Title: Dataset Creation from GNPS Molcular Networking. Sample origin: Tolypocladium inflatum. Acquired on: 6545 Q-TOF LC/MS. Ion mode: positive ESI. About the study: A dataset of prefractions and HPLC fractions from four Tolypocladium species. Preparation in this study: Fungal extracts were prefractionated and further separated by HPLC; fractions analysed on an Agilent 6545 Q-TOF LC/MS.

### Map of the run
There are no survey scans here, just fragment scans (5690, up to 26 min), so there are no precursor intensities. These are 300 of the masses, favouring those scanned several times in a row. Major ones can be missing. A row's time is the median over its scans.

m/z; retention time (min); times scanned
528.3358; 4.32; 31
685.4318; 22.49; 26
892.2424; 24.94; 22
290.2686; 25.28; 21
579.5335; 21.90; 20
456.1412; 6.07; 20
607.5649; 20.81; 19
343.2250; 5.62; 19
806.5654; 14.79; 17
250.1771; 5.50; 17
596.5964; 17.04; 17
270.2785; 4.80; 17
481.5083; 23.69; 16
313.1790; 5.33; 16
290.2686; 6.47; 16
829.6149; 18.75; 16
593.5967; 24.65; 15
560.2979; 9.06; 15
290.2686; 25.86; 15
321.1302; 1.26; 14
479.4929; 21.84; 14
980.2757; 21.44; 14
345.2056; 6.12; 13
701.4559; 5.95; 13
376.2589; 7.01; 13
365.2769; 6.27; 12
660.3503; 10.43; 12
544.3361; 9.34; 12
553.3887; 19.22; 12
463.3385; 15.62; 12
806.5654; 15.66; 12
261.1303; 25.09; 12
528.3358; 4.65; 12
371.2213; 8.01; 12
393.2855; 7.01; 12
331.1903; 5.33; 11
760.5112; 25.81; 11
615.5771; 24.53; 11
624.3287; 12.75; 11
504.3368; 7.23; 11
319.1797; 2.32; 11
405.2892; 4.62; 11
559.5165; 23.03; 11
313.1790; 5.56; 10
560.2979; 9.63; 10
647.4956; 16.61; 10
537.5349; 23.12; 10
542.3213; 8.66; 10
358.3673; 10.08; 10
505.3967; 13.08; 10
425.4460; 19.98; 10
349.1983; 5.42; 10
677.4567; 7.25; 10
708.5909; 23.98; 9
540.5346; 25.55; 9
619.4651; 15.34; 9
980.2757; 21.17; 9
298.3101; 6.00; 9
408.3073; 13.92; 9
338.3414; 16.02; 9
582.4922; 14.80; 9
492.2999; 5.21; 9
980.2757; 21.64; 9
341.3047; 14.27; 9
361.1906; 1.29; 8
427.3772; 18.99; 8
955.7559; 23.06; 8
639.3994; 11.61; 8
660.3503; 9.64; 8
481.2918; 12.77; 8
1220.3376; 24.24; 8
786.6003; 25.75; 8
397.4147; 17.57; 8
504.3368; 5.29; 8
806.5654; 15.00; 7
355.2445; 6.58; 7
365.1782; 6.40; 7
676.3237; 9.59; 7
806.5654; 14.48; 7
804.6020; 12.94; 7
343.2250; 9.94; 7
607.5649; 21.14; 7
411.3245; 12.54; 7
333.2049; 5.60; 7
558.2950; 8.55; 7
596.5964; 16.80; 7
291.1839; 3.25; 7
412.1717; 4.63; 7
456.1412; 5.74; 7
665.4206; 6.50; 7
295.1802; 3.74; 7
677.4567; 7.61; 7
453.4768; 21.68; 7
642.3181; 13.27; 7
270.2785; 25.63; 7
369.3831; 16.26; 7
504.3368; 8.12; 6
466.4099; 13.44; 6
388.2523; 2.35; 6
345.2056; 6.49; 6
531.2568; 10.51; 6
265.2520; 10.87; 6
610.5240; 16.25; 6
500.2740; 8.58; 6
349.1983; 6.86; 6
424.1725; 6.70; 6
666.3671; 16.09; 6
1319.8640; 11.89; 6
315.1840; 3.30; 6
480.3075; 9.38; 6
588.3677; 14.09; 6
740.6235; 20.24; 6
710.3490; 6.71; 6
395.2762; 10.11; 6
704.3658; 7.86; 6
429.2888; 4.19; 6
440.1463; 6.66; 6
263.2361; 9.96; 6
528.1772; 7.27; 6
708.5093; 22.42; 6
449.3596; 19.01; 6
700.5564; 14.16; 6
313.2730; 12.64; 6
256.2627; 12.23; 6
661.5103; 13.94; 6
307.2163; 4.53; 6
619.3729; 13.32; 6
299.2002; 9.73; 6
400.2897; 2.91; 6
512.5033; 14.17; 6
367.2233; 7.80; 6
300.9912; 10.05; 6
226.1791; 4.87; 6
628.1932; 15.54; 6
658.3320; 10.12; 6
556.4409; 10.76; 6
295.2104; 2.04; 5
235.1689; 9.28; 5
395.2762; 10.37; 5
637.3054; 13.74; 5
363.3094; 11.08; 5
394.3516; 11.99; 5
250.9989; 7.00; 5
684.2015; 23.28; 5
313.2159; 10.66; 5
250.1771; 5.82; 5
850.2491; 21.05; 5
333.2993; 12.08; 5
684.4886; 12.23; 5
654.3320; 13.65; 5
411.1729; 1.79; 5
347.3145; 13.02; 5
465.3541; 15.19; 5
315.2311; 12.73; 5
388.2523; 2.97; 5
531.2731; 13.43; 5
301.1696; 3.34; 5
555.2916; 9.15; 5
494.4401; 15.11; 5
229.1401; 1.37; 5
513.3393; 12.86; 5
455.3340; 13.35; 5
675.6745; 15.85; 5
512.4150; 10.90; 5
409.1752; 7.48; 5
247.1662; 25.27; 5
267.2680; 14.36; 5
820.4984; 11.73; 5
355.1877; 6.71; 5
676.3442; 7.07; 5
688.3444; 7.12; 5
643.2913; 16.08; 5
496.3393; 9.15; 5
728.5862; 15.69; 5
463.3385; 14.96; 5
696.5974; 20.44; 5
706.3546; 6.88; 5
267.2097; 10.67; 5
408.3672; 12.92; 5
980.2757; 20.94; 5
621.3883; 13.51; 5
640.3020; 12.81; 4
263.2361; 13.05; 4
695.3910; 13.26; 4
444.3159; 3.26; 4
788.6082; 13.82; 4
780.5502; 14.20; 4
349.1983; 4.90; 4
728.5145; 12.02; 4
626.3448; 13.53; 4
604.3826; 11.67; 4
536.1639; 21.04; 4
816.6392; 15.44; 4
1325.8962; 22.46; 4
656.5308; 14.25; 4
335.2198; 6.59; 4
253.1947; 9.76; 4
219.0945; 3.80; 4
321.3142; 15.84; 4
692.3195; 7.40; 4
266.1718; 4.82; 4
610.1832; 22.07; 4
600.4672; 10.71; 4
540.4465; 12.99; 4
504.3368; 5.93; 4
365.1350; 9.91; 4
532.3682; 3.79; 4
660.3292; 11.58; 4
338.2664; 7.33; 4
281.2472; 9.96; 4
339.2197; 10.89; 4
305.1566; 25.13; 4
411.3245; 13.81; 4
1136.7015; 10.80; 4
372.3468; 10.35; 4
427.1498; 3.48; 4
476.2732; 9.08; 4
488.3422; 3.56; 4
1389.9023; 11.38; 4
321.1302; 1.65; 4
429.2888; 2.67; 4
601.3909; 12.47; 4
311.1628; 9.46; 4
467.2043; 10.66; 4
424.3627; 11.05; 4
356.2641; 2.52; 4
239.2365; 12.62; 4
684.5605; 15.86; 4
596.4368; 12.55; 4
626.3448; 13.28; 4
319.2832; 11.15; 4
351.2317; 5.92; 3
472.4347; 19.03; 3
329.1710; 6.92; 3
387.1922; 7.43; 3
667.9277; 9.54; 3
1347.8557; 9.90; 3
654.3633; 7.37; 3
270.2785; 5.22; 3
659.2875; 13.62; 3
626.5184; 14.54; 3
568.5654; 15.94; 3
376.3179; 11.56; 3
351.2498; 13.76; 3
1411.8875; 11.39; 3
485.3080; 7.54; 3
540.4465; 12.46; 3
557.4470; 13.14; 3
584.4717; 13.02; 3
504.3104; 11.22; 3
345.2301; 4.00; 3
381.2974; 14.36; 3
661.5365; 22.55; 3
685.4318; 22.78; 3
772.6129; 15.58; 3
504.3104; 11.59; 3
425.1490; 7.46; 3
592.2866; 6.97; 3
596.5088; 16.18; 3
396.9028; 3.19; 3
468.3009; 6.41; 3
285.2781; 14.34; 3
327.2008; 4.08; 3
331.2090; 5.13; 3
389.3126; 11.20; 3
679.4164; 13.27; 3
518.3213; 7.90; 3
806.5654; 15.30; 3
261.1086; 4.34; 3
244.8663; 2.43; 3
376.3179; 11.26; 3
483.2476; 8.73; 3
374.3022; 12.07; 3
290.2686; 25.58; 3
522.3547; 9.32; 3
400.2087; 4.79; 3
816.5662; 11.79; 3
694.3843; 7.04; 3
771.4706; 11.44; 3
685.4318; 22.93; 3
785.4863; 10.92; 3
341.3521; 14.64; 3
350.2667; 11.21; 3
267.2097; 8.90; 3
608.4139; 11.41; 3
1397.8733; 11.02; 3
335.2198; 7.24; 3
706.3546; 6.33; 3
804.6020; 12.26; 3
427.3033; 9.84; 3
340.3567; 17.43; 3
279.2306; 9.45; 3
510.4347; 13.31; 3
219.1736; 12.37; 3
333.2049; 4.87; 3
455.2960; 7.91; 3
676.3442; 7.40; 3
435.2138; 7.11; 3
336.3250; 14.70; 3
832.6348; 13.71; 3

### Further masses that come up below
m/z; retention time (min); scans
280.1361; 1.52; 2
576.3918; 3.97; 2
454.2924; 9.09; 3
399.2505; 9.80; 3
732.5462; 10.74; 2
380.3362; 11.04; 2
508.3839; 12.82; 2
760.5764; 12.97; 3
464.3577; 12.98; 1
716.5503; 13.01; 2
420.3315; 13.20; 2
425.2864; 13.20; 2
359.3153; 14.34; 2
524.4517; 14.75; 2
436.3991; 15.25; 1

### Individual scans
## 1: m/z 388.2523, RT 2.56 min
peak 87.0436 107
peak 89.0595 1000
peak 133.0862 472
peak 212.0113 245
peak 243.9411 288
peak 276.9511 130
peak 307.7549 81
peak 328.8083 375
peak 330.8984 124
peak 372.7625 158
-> [M+NH4]+ of C16H34O9, probably Octaethylene glycol, OCCOCCOCCOCCOCCOCCOCCOCCO. Class: Organooxygen compounds. This scan alone may not settle the call.
Candidates for C16H34O9 [M+NH4]+, with the chance of each: 0.84 Octaethylene glycol, OCCOCCOCCOCCOCCOCCOCCOCCO | 0.16 not listed
Annotated peaks: 87.0436 = C4H7O2+ | 89.0595 = C4H9O2+ (piece *CCOCCO) | 133.0862 = C6H13O3+ (piece *CCOCCOCCO)

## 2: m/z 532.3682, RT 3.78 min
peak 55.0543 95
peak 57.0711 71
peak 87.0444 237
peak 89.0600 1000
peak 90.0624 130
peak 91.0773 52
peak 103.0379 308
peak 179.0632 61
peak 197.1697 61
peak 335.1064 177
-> [M+NH4]+ of C24H50O11; best candidate, uncertain: CCCCOCCOCCOCCOCCOCCOCCOCCOCCOCCOCCO. Class: Organooxygen compounds. This scan alone may not settle the call.
Candidates for C24H50O11 [M+NH4]+, with the chance of each: 0.59 CCCCOCCOCCOCCOCCOCCOCCOCCOCCOCCOCCO | 0.41 not listed
Annotated peaks: 55.0543 = C4H7+ | 87.0444 = C4H7O2+ | 89.0600 = C4H9O2+

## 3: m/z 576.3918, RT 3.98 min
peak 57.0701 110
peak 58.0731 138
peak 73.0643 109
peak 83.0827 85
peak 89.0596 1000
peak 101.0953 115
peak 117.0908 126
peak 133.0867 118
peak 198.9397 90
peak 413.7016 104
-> [M+NH4]+ of C26H54O12; best candidate, uncertain: CCCCOCCOCCOCCOCCOCCOCCOCCOCCOCCOCCOCCO.
Candidates for C26H54O12 [M+NH4]+, with the chance of each: 0.63 CCCCOCCOCCOCCOCCOCCOCCOCCOCCOCCOCCOCCO | 0.37 not listed
Annotated peaks: 57.0701 = C4H9+ | 73.0643 = C4H9O+ | 89.0596 = C4H9O2+ | 101.0953 = C6H13O+ | 117.0908 = C6H13O2+ | 133.0867 = C6H13O3+

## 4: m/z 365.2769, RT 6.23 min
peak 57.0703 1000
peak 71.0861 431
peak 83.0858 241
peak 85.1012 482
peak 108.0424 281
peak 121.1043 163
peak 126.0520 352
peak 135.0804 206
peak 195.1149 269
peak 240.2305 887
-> Lauramidopropyl betaine, CCCCCCCCCCCC(=O)NCCC[N+](C)(C)CC(=O)[O-] or a close isomer (C19H38N2O3, [M+Na]+).
Annotated peaks: 57.0703 = C4H9+ | 71.0861 = C5H11+ | 83.0858 = C6H11+ | 85.1012 = C6H13+ | 108.0424 = C4H7NNaO+ | 126.0520 = C4H9NNaO2+ | 135.0804 = C9H11O+

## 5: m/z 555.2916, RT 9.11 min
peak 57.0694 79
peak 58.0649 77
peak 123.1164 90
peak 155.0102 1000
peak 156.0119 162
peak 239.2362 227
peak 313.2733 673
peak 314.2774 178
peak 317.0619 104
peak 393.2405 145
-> Probably LPI 16:0, C25H49O12P, as [M+H-H2O]+.
Annotated peaks: 57.0694 = C4H9+ | 123.1164 = C9H15+ | 155.0102 = C3H8O5P+ | 313.2733 = C19H37O3+ | 393.2405 = C19H38O6P+ (loss of C6H10O5)

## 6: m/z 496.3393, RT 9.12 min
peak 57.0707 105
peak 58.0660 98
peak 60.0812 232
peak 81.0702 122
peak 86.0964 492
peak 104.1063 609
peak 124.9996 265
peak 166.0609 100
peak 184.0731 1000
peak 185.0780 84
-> Fragments are those of a lysophosphatidylcholine. Mass fits LPC 16:0, C24H50NO7P, as [M+H]+. The spectrum gives chain length, not branching or attachment site.
Annotated peaks: 57.0707 = C4H9+ | 58.0660 = C3H8N+ | 60.0812 = C3H10N+ | 81.0702 = C6H9+ | 86.0964 = C5H12N+ | 104.1063 = C5H14NO+ | 124.9996 = C2H6O4P+ | 184.0731 = C5H15NO4P+

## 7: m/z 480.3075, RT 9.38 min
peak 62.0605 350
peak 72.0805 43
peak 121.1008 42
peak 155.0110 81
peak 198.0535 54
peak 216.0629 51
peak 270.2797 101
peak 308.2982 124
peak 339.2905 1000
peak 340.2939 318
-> lysophosphatidylethanolamine; LPE 18:1; C23H46NO7P; [M+H]+. The chain is known only by its carbons and double bonds.
Annotated peaks: 62.0605 = C2H8NO+ | 72.0805 = C4H10N+ | 121.1008 = C9H13+ | 155.0110 = C3H8O5P+ | 198.0535 = C5H13NO5P+ | 216.0629 = C5H15NO6P+ | 270.2797 = C17H36NO+ | 339.2905 = C21H39O3+ (loss of C2H8NO4P)

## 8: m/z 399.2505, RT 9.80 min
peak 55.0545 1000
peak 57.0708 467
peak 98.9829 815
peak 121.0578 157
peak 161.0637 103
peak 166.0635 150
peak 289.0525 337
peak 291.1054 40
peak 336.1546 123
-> Likely Tri(butoxyethyl)phosphate, CCCCOCCOP(=O)(OCCOCCCC)OCCOCCCC or a close isomer (C18H39O7P, [M+H]+). This scan alone may not settle the call.
Candidates for C18H39O7P [M+H]+, with the chance of each: 0.44 Tri(butoxyethyl)phosphate, CCCCOCCOP(=O)(OCCOCCCC)OCCOCCCC | 0.06 tris[2-[(2-methylpropan-2-yl)oxy]ethyl] phosphate, CC(C)(C)OCCOP(=O)(OCCOC(C)(C)C)OCCOC(C)(C)C | 0.50 not listed
Annotated peaks: 55.0545 = C4H7+ | 57.0708 = C4H9+ | 166.0635 = C9H10O3+•

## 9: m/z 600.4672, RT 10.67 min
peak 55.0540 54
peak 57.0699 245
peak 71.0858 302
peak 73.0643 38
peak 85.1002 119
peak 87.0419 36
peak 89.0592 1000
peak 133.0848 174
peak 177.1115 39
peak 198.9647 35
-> Formula C30H62O10, ion [M+NH4]+. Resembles Polidocanol (CCCCCCCCCCCCOCCOCCOCCOCCOCCOCCOCCOCCOCCO) but not peak for peak; possibly an isomer. Chain isomers are possible. Belongs to Organic oxygen compounds > Organooxygen compounds.
Annotated peaks: 57.0699 = C4H9+ | 71.0858 = C5H11+ | 73.0643 = C4H9O+ | 89.0592 = C4H9O2+ | 177.1115 = C8H17O4+

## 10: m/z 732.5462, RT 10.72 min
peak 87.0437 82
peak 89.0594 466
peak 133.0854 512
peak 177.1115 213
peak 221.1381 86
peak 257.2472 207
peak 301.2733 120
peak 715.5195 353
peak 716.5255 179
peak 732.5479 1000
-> Tentatively CCCCCCCCCCCCOCCOCCOCCOCCOCCOCCOCCOCCOCCOCCOCCOCCO or a related isomer (C36H74O13, [M+NH4]+). Class: Organooxygen compounds.
Candidates for C36H74O13 [M+NH4]+, with the chance of each: 0.42 CCCCCCCCCCCCOCCOCCOCCOCCOCCOCCOCCOCCOCCOCCOCCOCCO | 0.58 not listed
Annotated peaks: 87.0437 = C4H7O2+ | 89.0594 = C4H9O2+ | 133.0854 = C6H13O3+ | 177.1115 = C8H17O4+ | 221.1381 = C10H21O5+ | 257.2472 = C16H33O2+ | 301.2733 = C18H37O3+ | 715.5195 = C36H75O13+ (loss of NH3) | 732.5479 = precursor

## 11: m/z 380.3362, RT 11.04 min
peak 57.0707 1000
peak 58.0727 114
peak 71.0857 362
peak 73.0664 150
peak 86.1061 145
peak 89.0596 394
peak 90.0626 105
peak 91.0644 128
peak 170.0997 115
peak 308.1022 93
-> Likely 3,6,9,12-Tetraoxatetracosan-1-ol, CCCCCCCCCCCCOCCOCCOCCOCCO or a close isomer (C20H42O5, [M+NH4]+). This scan alone may not settle the call.
Annotated peaks: 57.0707 = C4H9+ | 71.0857 = C5H11+

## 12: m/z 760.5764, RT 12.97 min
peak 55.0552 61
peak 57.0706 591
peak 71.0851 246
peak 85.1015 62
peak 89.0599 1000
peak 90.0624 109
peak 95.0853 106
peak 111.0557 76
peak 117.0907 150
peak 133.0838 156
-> Tentatively CCCCCCCCCCCCCCOCCOCCOCCOCCOCCOCCOCCOCCOCCOCCOCCOCCO or a related isomer (C38H78O13, [M+NH4]+). Class: Organooxygen compounds.
Candidates for C38H78O13 [M+NH4]+, with the chance of each: 0.36 CCCCCCCCCCCCCCOCCOCCOCCOCCOCCOCCOCCOCCOCCOCCOCCOCCO | 0.04 CCCCCCCCCCCCOCCOCCOCCOCCOCCOCCOCCOCCOCCOCCOCCOCCOCC | 0.60 not listed
Annotated peaks: 55.0552 = C4H7+ | 57.0706 = C4H9+ | 71.0851 = C5H11+ | 85.1015 = C6H13+ | 89.0599 = C4H9O2+ | 95.0853 = C7H11+ | 117.0907 = C6H13O2+

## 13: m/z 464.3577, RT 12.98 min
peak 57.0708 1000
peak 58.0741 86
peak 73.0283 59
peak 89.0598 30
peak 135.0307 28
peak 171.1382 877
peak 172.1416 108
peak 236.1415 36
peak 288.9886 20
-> [M+NH4]+ of C24H46O7, probably Tetraethylene glycol di(2-ethylhexanoate), CCCCC(CC)C(=O)OCCOCCOCCOCCOC(=O)C(CC)CCCC.
Candidates for C24H46O7 [M+NH4]+, with the chance of each: 0.89 Tetraethylene glycol di(2-ethylhexanoate), CCCCC(CC)C(=O)OCCOCCOCCOCCOC(=O)C(CC)CCCC | 0.11 not listed
Annotated peaks: 57.0708 = C4H9+ (piece *CCCC) | 73.0283 = C3H5O2+ | 171.1382 = C10H19O2+ (piece *CCOC(=O)C(CC)CCCC)

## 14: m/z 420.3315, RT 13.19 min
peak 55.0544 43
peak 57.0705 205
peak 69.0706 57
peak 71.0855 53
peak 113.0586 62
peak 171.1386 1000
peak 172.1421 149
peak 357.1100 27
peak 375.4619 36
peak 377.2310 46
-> [M+NH4]+ of C22H42O6, probably Triethylene glycol bis(2-ethylhexanoate), CCCCC(CC)C(=O)OCCOCCOCCOC(=O)C(CC)CCCC.
Candidates for C22H42O6 [M+NH4]+, with the chance of each: 0.84 Triethylene glycol bis(2-ethylhexanoate), CCCCC(CC)C(=O)OCCOCCOCCOC(=O)C(CC)CCCC | 0.16 not listed
Annotated peaks: 55.0544 = C4H7+ | 57.0705 = C4H9+ (piece *CCCC) | 69.0706 = C5H9+ | 71.0855 = C5H11+ | 171.1386 = C10H19O2+ (piece *CCOC(=O)C(CC)CCCC)

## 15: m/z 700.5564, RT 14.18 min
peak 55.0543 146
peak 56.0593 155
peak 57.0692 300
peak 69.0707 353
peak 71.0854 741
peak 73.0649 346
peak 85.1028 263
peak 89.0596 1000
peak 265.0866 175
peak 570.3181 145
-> Likely CCCCCCCCCCCCCCCCOCCOCCOCCOCCOCCOCCOCCOCCOCCOCCO or a close isomer (C36H74O11, [M+NH4]+).
Annotated peaks: 55.0543 = C4H7+ | 57.0692 = C4H9+ | 69.0707 = C5H9+ | 71.0854 = C5H11+ | 73.0649 = C4H9O+ | 89.0596 = C4H9O2+

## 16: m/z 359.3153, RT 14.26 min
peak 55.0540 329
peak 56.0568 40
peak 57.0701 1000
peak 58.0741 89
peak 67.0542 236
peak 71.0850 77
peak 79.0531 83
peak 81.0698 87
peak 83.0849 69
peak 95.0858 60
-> [M+H]+ of C21H42O4. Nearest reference: MG 18:0; the fit is partial. The spectrum gives chain length, not branching or attachment site.
Annotated peaks: 55.0540 = C4H7+ | 57.0701 = C4H9+ | 67.0542 = C5H7+ | 71.0850 = C5H11+ | 81.0698 = C6H9+ | 83.0849 = C6H11+ | 95.0858 = C7H11+

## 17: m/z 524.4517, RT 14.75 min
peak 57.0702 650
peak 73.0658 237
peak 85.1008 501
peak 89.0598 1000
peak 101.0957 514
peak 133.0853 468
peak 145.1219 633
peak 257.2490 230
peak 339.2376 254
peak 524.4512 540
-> Tentatively CCCCCCCCCCCCOCCOCCOCCOCCOCCOCCOCCCC or a related isomer (C28H58O7, [M+NH4]+). Class: Organooxygen compounds.
Annotated peaks: 57.0702 = C4H9+ | 73.0658 = C4H9O+ | 85.1008 = C6H13+ | 101.0957 = C6H13O+ | 145.1219 = C8H17O2+ | 257.2490 = C16H33O2+ | 339.2376 = C16H35O7+ (loss of C12H27N) | 524.4512 = precursor

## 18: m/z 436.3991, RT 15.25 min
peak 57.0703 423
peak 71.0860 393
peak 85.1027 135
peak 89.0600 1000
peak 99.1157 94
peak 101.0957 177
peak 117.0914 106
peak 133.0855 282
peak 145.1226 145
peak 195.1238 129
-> Tentatively 1-[2-[2-[2-(2-butoxyethoxy)ethoxy]ethoxy]ethoxy]dodecane, CCCCCCCCCCCCOCCOCCOCCOCCOCCCC or a related isomer (C24H50O5, [M+NH4]+). Class: Organooxygen compounds.
Annotated peaks: 57.0703 = C4H9+ | 71.0860 = C5H11+ | 101.0957 = C6H13O+ | 117.0914 = C6H13O2+ | 145.1226 = C8H17O2+ | 195.1238 = C8H19O5+

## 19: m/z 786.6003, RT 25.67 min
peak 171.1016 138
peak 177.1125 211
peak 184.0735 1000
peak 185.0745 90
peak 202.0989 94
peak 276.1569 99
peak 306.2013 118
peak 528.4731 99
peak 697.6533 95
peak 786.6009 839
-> Fragments are those of a phosphatidylcholine. Mass fits PC 36:2, C44H84NO8P, as [M+H]+. Only the total of carbons and double bonds is known.
Annotated peaks: 171.1016 = C9H15O3+ | 184.0735 = C5H15NO4P+ | 786.6009 = precursor

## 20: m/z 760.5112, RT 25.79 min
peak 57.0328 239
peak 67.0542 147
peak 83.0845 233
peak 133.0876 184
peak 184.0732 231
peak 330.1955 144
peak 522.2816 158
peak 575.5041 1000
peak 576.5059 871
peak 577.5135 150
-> Fragments are those of a phosphatidylserine. Mass fits PS 34:2, C40H74NO10P, as [M+H]+. Sum composition; the individual chains are not resolved.
Annotated peaks: 57.0328 = C3H5O+ | 67.0542 = C5H7+ | 522.2816 = C24H45NO9P+ | 575.5041 = C37H67O4+ (loss of C3H8NO6P)

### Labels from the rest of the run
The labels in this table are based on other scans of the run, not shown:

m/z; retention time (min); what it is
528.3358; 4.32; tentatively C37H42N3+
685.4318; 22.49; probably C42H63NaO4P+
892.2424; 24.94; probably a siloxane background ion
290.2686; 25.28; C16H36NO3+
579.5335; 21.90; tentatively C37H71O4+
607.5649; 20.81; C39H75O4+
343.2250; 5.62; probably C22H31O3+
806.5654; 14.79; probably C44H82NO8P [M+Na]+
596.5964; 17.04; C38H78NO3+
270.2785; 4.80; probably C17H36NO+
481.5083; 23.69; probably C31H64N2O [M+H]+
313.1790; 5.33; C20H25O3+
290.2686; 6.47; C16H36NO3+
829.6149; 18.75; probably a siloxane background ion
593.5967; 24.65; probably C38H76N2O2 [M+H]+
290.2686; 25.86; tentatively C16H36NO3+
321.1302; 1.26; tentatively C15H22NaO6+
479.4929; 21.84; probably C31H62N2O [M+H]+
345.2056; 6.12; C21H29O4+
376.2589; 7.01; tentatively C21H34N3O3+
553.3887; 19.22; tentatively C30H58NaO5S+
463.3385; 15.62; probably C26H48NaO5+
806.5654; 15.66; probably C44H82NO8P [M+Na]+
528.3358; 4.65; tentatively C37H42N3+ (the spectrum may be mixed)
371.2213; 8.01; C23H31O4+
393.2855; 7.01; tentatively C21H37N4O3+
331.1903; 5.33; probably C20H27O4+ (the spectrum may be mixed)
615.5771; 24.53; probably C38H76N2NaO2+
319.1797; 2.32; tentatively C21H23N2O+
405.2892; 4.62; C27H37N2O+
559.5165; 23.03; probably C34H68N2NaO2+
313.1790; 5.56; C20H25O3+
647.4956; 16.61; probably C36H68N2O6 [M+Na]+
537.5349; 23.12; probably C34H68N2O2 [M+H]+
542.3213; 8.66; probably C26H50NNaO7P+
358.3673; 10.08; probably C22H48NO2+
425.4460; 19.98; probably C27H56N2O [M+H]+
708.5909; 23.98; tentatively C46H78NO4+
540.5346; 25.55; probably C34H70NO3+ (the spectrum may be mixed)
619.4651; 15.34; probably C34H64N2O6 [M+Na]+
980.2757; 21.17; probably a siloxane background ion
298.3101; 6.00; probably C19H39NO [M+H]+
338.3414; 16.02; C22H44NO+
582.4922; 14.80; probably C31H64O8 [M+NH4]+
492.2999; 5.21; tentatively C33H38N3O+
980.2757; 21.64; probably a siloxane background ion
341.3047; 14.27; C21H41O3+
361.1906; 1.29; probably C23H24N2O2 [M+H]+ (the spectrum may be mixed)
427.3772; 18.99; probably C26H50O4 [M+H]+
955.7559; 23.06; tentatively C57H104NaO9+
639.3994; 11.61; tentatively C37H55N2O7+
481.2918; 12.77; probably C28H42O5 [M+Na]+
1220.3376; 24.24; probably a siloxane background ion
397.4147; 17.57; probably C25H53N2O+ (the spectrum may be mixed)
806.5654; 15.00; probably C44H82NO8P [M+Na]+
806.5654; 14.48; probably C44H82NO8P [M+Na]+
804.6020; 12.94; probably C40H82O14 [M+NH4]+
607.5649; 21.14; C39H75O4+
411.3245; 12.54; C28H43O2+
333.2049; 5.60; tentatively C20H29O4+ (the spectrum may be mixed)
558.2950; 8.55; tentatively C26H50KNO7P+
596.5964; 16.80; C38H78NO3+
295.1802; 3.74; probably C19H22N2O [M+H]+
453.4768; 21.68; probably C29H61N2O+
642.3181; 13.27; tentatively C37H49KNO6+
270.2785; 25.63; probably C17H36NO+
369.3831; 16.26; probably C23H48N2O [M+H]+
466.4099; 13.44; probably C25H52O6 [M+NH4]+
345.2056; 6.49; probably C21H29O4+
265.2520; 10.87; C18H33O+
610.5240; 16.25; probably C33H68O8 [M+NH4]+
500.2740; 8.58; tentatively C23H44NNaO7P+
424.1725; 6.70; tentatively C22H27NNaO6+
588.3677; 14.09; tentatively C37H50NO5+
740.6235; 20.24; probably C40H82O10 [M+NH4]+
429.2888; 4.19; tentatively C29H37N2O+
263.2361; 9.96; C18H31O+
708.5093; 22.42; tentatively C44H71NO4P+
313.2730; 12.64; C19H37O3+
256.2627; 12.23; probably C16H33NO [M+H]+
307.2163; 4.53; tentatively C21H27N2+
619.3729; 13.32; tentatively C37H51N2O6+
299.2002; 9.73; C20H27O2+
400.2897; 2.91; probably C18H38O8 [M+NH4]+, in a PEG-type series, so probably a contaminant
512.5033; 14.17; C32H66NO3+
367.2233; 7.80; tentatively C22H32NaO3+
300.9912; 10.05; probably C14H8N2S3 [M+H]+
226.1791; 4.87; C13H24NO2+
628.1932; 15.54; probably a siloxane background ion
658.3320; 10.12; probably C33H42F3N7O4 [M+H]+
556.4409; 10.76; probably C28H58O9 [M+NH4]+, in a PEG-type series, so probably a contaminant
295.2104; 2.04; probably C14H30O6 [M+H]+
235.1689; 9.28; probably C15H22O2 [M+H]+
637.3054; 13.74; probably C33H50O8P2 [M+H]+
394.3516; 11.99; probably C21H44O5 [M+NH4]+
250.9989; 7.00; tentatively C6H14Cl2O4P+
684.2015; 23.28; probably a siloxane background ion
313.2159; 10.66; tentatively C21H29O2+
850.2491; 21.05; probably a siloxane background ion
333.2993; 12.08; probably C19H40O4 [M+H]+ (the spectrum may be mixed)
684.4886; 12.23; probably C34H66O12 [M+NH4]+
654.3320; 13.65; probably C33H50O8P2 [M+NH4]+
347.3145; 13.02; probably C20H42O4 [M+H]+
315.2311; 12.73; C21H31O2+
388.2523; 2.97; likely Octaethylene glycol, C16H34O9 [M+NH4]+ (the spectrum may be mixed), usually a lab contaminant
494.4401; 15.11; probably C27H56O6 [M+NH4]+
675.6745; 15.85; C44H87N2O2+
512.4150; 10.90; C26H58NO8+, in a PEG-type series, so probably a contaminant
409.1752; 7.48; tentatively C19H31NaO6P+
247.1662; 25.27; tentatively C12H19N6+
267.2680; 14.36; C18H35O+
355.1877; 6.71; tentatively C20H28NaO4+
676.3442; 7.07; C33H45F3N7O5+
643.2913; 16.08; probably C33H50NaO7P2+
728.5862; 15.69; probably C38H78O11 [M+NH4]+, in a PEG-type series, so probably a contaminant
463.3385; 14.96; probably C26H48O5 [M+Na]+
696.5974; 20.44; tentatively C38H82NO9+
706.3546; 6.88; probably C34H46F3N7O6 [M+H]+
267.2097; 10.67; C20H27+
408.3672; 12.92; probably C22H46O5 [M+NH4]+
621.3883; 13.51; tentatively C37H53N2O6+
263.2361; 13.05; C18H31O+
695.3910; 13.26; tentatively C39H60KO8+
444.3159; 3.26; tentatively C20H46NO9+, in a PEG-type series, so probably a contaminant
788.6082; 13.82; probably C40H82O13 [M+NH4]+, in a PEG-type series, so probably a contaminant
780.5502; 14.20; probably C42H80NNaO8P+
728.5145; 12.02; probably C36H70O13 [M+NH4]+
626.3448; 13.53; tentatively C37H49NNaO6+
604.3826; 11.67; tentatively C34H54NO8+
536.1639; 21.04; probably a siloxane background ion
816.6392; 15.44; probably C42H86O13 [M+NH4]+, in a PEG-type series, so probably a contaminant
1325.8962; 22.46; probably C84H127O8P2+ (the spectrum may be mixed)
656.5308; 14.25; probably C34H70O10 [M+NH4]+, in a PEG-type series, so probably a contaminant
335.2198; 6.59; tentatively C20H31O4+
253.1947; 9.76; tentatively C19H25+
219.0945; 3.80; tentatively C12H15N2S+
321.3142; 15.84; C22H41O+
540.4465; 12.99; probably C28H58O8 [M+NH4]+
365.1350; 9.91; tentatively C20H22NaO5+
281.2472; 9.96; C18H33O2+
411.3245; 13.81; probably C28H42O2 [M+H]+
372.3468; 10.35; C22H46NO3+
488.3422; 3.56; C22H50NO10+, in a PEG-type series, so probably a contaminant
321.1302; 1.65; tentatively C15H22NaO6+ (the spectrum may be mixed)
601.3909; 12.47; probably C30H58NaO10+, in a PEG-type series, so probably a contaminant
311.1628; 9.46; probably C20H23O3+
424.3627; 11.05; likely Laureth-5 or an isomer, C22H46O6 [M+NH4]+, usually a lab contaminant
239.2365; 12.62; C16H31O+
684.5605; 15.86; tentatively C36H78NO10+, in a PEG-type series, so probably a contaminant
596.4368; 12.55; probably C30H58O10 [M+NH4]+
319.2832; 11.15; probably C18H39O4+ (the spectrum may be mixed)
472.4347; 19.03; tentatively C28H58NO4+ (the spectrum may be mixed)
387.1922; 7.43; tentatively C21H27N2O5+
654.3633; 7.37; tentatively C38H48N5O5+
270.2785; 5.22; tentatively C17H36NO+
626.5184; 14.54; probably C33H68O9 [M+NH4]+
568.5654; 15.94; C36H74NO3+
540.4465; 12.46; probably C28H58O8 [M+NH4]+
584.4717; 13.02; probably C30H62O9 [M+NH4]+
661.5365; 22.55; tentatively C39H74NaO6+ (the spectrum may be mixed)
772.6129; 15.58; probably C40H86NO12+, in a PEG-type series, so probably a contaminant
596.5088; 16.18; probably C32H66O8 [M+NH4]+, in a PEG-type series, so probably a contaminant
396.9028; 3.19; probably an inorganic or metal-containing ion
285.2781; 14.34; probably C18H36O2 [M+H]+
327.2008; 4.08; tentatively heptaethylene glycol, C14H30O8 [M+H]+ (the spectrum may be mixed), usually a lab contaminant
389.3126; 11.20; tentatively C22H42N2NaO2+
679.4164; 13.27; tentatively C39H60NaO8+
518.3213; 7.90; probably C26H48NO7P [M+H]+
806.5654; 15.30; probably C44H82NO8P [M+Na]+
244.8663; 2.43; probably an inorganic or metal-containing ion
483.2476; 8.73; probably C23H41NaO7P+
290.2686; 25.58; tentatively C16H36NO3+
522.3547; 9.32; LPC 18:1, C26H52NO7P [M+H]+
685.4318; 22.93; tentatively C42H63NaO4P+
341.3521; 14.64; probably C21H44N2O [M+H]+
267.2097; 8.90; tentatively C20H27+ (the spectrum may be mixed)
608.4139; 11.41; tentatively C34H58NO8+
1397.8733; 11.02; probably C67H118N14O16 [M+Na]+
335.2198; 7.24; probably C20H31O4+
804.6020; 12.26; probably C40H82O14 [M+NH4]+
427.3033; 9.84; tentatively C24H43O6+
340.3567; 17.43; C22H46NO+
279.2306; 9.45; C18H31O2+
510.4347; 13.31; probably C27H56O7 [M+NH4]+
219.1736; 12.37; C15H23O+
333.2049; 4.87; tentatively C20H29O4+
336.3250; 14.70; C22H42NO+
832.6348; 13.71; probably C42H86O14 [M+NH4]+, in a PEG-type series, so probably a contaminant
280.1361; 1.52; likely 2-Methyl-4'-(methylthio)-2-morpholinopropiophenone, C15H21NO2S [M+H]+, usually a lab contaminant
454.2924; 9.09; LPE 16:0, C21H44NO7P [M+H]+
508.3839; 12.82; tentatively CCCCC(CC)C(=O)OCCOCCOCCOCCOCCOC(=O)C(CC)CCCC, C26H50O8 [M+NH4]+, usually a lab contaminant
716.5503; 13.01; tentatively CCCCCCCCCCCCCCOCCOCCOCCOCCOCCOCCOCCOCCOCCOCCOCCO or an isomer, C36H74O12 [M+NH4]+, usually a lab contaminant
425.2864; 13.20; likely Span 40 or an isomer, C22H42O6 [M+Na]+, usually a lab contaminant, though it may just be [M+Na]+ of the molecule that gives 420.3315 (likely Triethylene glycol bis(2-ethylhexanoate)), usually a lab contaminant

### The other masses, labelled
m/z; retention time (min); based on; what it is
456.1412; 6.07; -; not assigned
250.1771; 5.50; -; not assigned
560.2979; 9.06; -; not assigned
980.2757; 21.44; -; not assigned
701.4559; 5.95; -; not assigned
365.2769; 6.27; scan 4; Lauramidopropyl betaine or an isomer, C19H38N2O3 [M+Na]+, usually a lab contaminant
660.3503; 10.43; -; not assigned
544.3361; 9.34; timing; probably [M+Na]+ of the molecule that gives 522.3547 (LPC 18:1)
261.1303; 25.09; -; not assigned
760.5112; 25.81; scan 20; PS 34:2, C40H74NO10P [M+H]+
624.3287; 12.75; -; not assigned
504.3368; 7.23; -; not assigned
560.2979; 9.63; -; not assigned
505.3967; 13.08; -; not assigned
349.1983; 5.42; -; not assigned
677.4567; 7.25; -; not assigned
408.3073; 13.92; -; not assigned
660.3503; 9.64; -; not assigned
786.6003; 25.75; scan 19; PC 36:2, C44H84NO8P [M+H]+
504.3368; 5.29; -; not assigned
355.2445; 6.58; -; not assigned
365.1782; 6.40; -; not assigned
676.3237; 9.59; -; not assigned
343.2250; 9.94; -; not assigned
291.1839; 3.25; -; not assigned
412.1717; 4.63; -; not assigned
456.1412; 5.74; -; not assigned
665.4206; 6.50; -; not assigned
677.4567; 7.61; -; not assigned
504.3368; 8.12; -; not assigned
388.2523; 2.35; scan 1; likely Octaethylene glycol, C16H34O9 [M+NH4]+, usually a lab contaminant
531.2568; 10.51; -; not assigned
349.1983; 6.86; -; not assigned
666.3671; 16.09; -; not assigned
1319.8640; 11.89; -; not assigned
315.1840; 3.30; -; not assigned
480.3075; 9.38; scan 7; LPE 18:1, C23H46NO7P [M+H]+
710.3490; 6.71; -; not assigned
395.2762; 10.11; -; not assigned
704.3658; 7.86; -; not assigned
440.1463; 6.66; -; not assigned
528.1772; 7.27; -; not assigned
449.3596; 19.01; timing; probably [M+Na]+ of the molecule that gives 427.3772 (C26H50O4)
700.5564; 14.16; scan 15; likely CCCCCCCCCCCCCCCCOCCOCCOCCOCCOCCOCCOCCOCCOCCOCCO or an isomer, C36H74O11 [M+NH4]+, usually a lab contaminant
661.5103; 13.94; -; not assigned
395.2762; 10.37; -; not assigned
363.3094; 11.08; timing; probably [M+H]+ of the molecule that gives 380.3362 (likely 3,6,9,12-Tetraoxatetracosan-1-ol or an isomer), usually a lab contaminant
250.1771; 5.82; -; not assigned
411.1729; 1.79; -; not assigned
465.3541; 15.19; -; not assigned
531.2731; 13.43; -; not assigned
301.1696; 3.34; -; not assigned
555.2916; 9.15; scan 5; likely LPI 16:0, C25H49O12P [M+H-H2O]+
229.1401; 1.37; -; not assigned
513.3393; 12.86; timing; probably [M+Na]+ of the molecule that gives 508.3839 (tentatively CCCCC(CC)C(=O)OCCOCCOCCOCCOCCOC(=O)C(CC)CCCC), usually a lab contaminant
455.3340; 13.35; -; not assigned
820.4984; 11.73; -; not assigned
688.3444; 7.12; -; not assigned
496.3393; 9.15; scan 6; LPC 16:0, C24H50NO7P [M+H]+
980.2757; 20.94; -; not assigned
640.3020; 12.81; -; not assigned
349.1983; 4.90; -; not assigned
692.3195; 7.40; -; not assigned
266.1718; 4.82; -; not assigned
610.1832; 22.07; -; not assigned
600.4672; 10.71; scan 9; tentatively Polidocanol or an isomer, C30H62O10 [M+NH4]+, usually a lab contaminant
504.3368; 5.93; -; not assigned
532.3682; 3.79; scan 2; tentatively CCCCOCCOCCOCCOCCOCCOCCOCCOCCOCCOCCO, C24H50O11 [M+NH4]+, usually a lab contaminant
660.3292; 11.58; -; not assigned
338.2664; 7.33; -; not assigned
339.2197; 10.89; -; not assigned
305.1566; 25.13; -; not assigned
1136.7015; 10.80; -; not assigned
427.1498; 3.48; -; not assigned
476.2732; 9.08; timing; probably [M+Na]+ of the molecule that gives 454.2924 (LPE 16:0)
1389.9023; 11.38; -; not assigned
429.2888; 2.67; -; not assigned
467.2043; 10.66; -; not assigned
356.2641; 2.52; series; probably an ethoxylated polymer, in a series 44.026 Da apart in neutral mass
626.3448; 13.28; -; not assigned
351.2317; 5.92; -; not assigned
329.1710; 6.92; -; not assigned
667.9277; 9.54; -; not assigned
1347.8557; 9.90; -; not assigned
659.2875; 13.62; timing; probably [M+Na]+ of the molecule that gives 654.3320 (C33H50O8P2)
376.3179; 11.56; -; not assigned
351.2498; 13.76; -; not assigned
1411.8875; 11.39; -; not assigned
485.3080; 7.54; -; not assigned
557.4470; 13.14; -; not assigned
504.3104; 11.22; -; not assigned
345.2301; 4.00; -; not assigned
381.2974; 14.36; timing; probably [M+Na]+ of the molecule that gives 359.3153 (tentatively MG 18:0 or an isomer)
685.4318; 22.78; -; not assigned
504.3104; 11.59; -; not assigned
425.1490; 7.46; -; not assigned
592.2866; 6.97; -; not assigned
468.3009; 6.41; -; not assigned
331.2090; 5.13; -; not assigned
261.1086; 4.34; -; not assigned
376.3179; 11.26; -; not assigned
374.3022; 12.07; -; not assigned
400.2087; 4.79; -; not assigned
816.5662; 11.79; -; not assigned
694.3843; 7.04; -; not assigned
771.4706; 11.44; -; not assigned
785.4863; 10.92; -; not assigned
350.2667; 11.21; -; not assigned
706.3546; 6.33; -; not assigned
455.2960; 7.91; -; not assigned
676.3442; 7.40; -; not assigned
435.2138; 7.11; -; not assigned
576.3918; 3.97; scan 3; tentatively CCCCOCCOCCOCCOCCOCCOCCOCCOCCOCCOCCOCCO, C26H54O12 [M+NH4]+, usually a lab contaminant
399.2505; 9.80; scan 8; likely Tri(butoxyethyl)phosphate or an isomer, C18H39O7P [M+H]+, usually a lab contaminant
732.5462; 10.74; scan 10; tentatively CCCCCCCCCCCCOCCOCCOCCOCCOCCOCCOCCOCCOCCOCCOCCOCCO or an isomer, C36H74O13 [M+NH4]+, usually a lab contaminant
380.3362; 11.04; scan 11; likely 3,6,9,12-Tetraoxatetracosan-1-ol or an isomer, C20H42O5 [M+NH4]+, usually a lab contaminant
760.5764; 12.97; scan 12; tentatively CCCCCCCCCCCCCCOCCOCCOCCOCCOCCOCCOCCOCCOCCOCCOCCOCCO or an isomer, C38H78O13 [M+NH4]+, usually a lab contaminant
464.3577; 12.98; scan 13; likely Tetraethylene glycol di(2-ethylhexanoate), C24H46O7 [M+NH4]+, usually a lab contaminant
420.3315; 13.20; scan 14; likely Triethylene glycol bis(2-ethylhexanoate), C22H42O6 [M+NH4]+, usually a lab contaminant
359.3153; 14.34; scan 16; tentatively MG 18:0 or an isomer, C21H42O4 [M+H]+
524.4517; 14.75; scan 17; tentatively CCCCCCCCCCCCOCCOCCOCCOCCOCCOCCOCCCC or an isomer, C28H58O7 [M+NH4]+, usually a lab contaminant
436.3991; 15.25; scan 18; tentatively 1-[2-[2-[2-(2-butoxyethoxy)ethoxy]ethoxy]ethoxy]dodecane or an isomer, C24H50O5 [M+NH4]+, usually a lab contaminant

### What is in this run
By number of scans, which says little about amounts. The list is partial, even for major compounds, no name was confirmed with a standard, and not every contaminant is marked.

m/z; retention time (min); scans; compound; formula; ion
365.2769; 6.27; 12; Lauramidopropyl betaine or an isomer, usually a lab contaminant; C19H38N2O3; [M+Na]+
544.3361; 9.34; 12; LPC 18:1; C26H52NO7P; probably [M+Na]+
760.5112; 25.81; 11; PS 34:2; C40H74NO10P; [M+H]+
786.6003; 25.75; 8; PC 36:2; C44H84NO8P; [M+H]+
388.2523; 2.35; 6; likely Octaethylene glycol, usually a lab contaminant; C16H34O9; [M+NH4]+
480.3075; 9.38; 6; LPE 18:1; C23H46NO7P; [M+H]+
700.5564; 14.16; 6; likely CCCCCCCCCCCCCCCCOCCOCCOCCOCCOCCOCCOCCOCCOCCOCCO or an isomer, usually a lab contaminant; C36H74O11; [M+NH4]+
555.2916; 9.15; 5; likely LPI 16:0; C25H49O12P; [M+H-H2O]+
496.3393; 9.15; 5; LPC 16:0; C24H50NO7P; [M+H]+
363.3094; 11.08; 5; likely 3,6,9,12-Tetraoxatetracosan-1-ol or an isomer, usually a lab contaminant; C20H42O5; probably [M+H]+
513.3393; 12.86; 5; tentatively CCCCC(CC)C(=O)OCCOCCOCCOCCOCCOC(=O)C(CC)CCCC, usually a lab contaminant; C26H50O8; probably [M+Na]+
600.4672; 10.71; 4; tentatively Polidocanol or an isomer, usually a lab contaminant; C30H62O10; [M+NH4]+
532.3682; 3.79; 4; tentatively CCCCOCCOCCOCCOCCOCCOCCOCCOCCOCCOCCO, usually a lab contaminant; C24H50O11; [M+NH4]+
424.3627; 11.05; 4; likely Laureth-5 or an isomer, usually a lab contaminant; C22H46O6; [M+NH4]+
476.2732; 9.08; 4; LPE 16:0; C21H44NO7P; probably [M+Na]+
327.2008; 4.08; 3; tentatively heptaethylene glycol (the spectrum may be mixed), usually a lab contaminant; C14H30O8; [M+H]+
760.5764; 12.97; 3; tentatively CCCCCCCCCCCCCCOCCOCCOCCOCCOCCOCCOCCOCCOCCOCCOCCOCCO or an isomer, usually a lab contaminant; C38H78O13; [M+NH4]+
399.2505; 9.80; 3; likely Tri(butoxyethyl)phosphate or an isomer, usually a lab contaminant; C18H39O7P; [M+H]+
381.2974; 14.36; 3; tentatively MG 18:0 or an isomer; C21H42O4; probably [M+Na]+
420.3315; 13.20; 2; likely Triethylene glycol bis(2-ethylhexanoate), usually a lab contaminant; C22H42O6; [M+NH4]+
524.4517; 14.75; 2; tentatively CCCCCCCCCCCCOCCOCCOCCOCCOCCOCCOCCCC or an isomer, usually a lab contaminant; C28H58O7; [M+NH4]+
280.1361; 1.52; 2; likely 2-Methyl-4'-(methylthio)-2-morpholinopropiophenone, usually a lab contaminant; C15H21NO2S; [M+H]+
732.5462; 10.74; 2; tentatively CCCCCCCCCCCCOCCOCCOCCOCCOCCOCCOCCOCCOCCOCCOCCOCCO or an isomer, usually a lab contaminant; C36H74O13; [M+NH4]+
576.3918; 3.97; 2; tentatively CCCCOCCOCCOCCOCCOCCOCCOCCOCCOCCOCCOCCO, usually a lab contaminant; C26H54O12; [M+NH4]+
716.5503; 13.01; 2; tentatively CCCCCCCCCCCCCCOCCOCCOCCOCCOCCOCCOCCOCCOCCOCCOCCO or an isomer, usually a lab contaminant; C36H74O12; [M+NH4]+
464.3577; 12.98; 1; likely Tetraethylene glycol di(2-ethylhexanoate), usually a lab contaminant; C24H46O7; [M+NH4]+
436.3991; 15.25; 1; tentatively 1-[2-[2-[2-(2-butoxyethoxy)ethoxy]ethoxy]ethoxy]dodecane or an isomer, usually a lab contaminant; C24H50O5; [M+NH4]+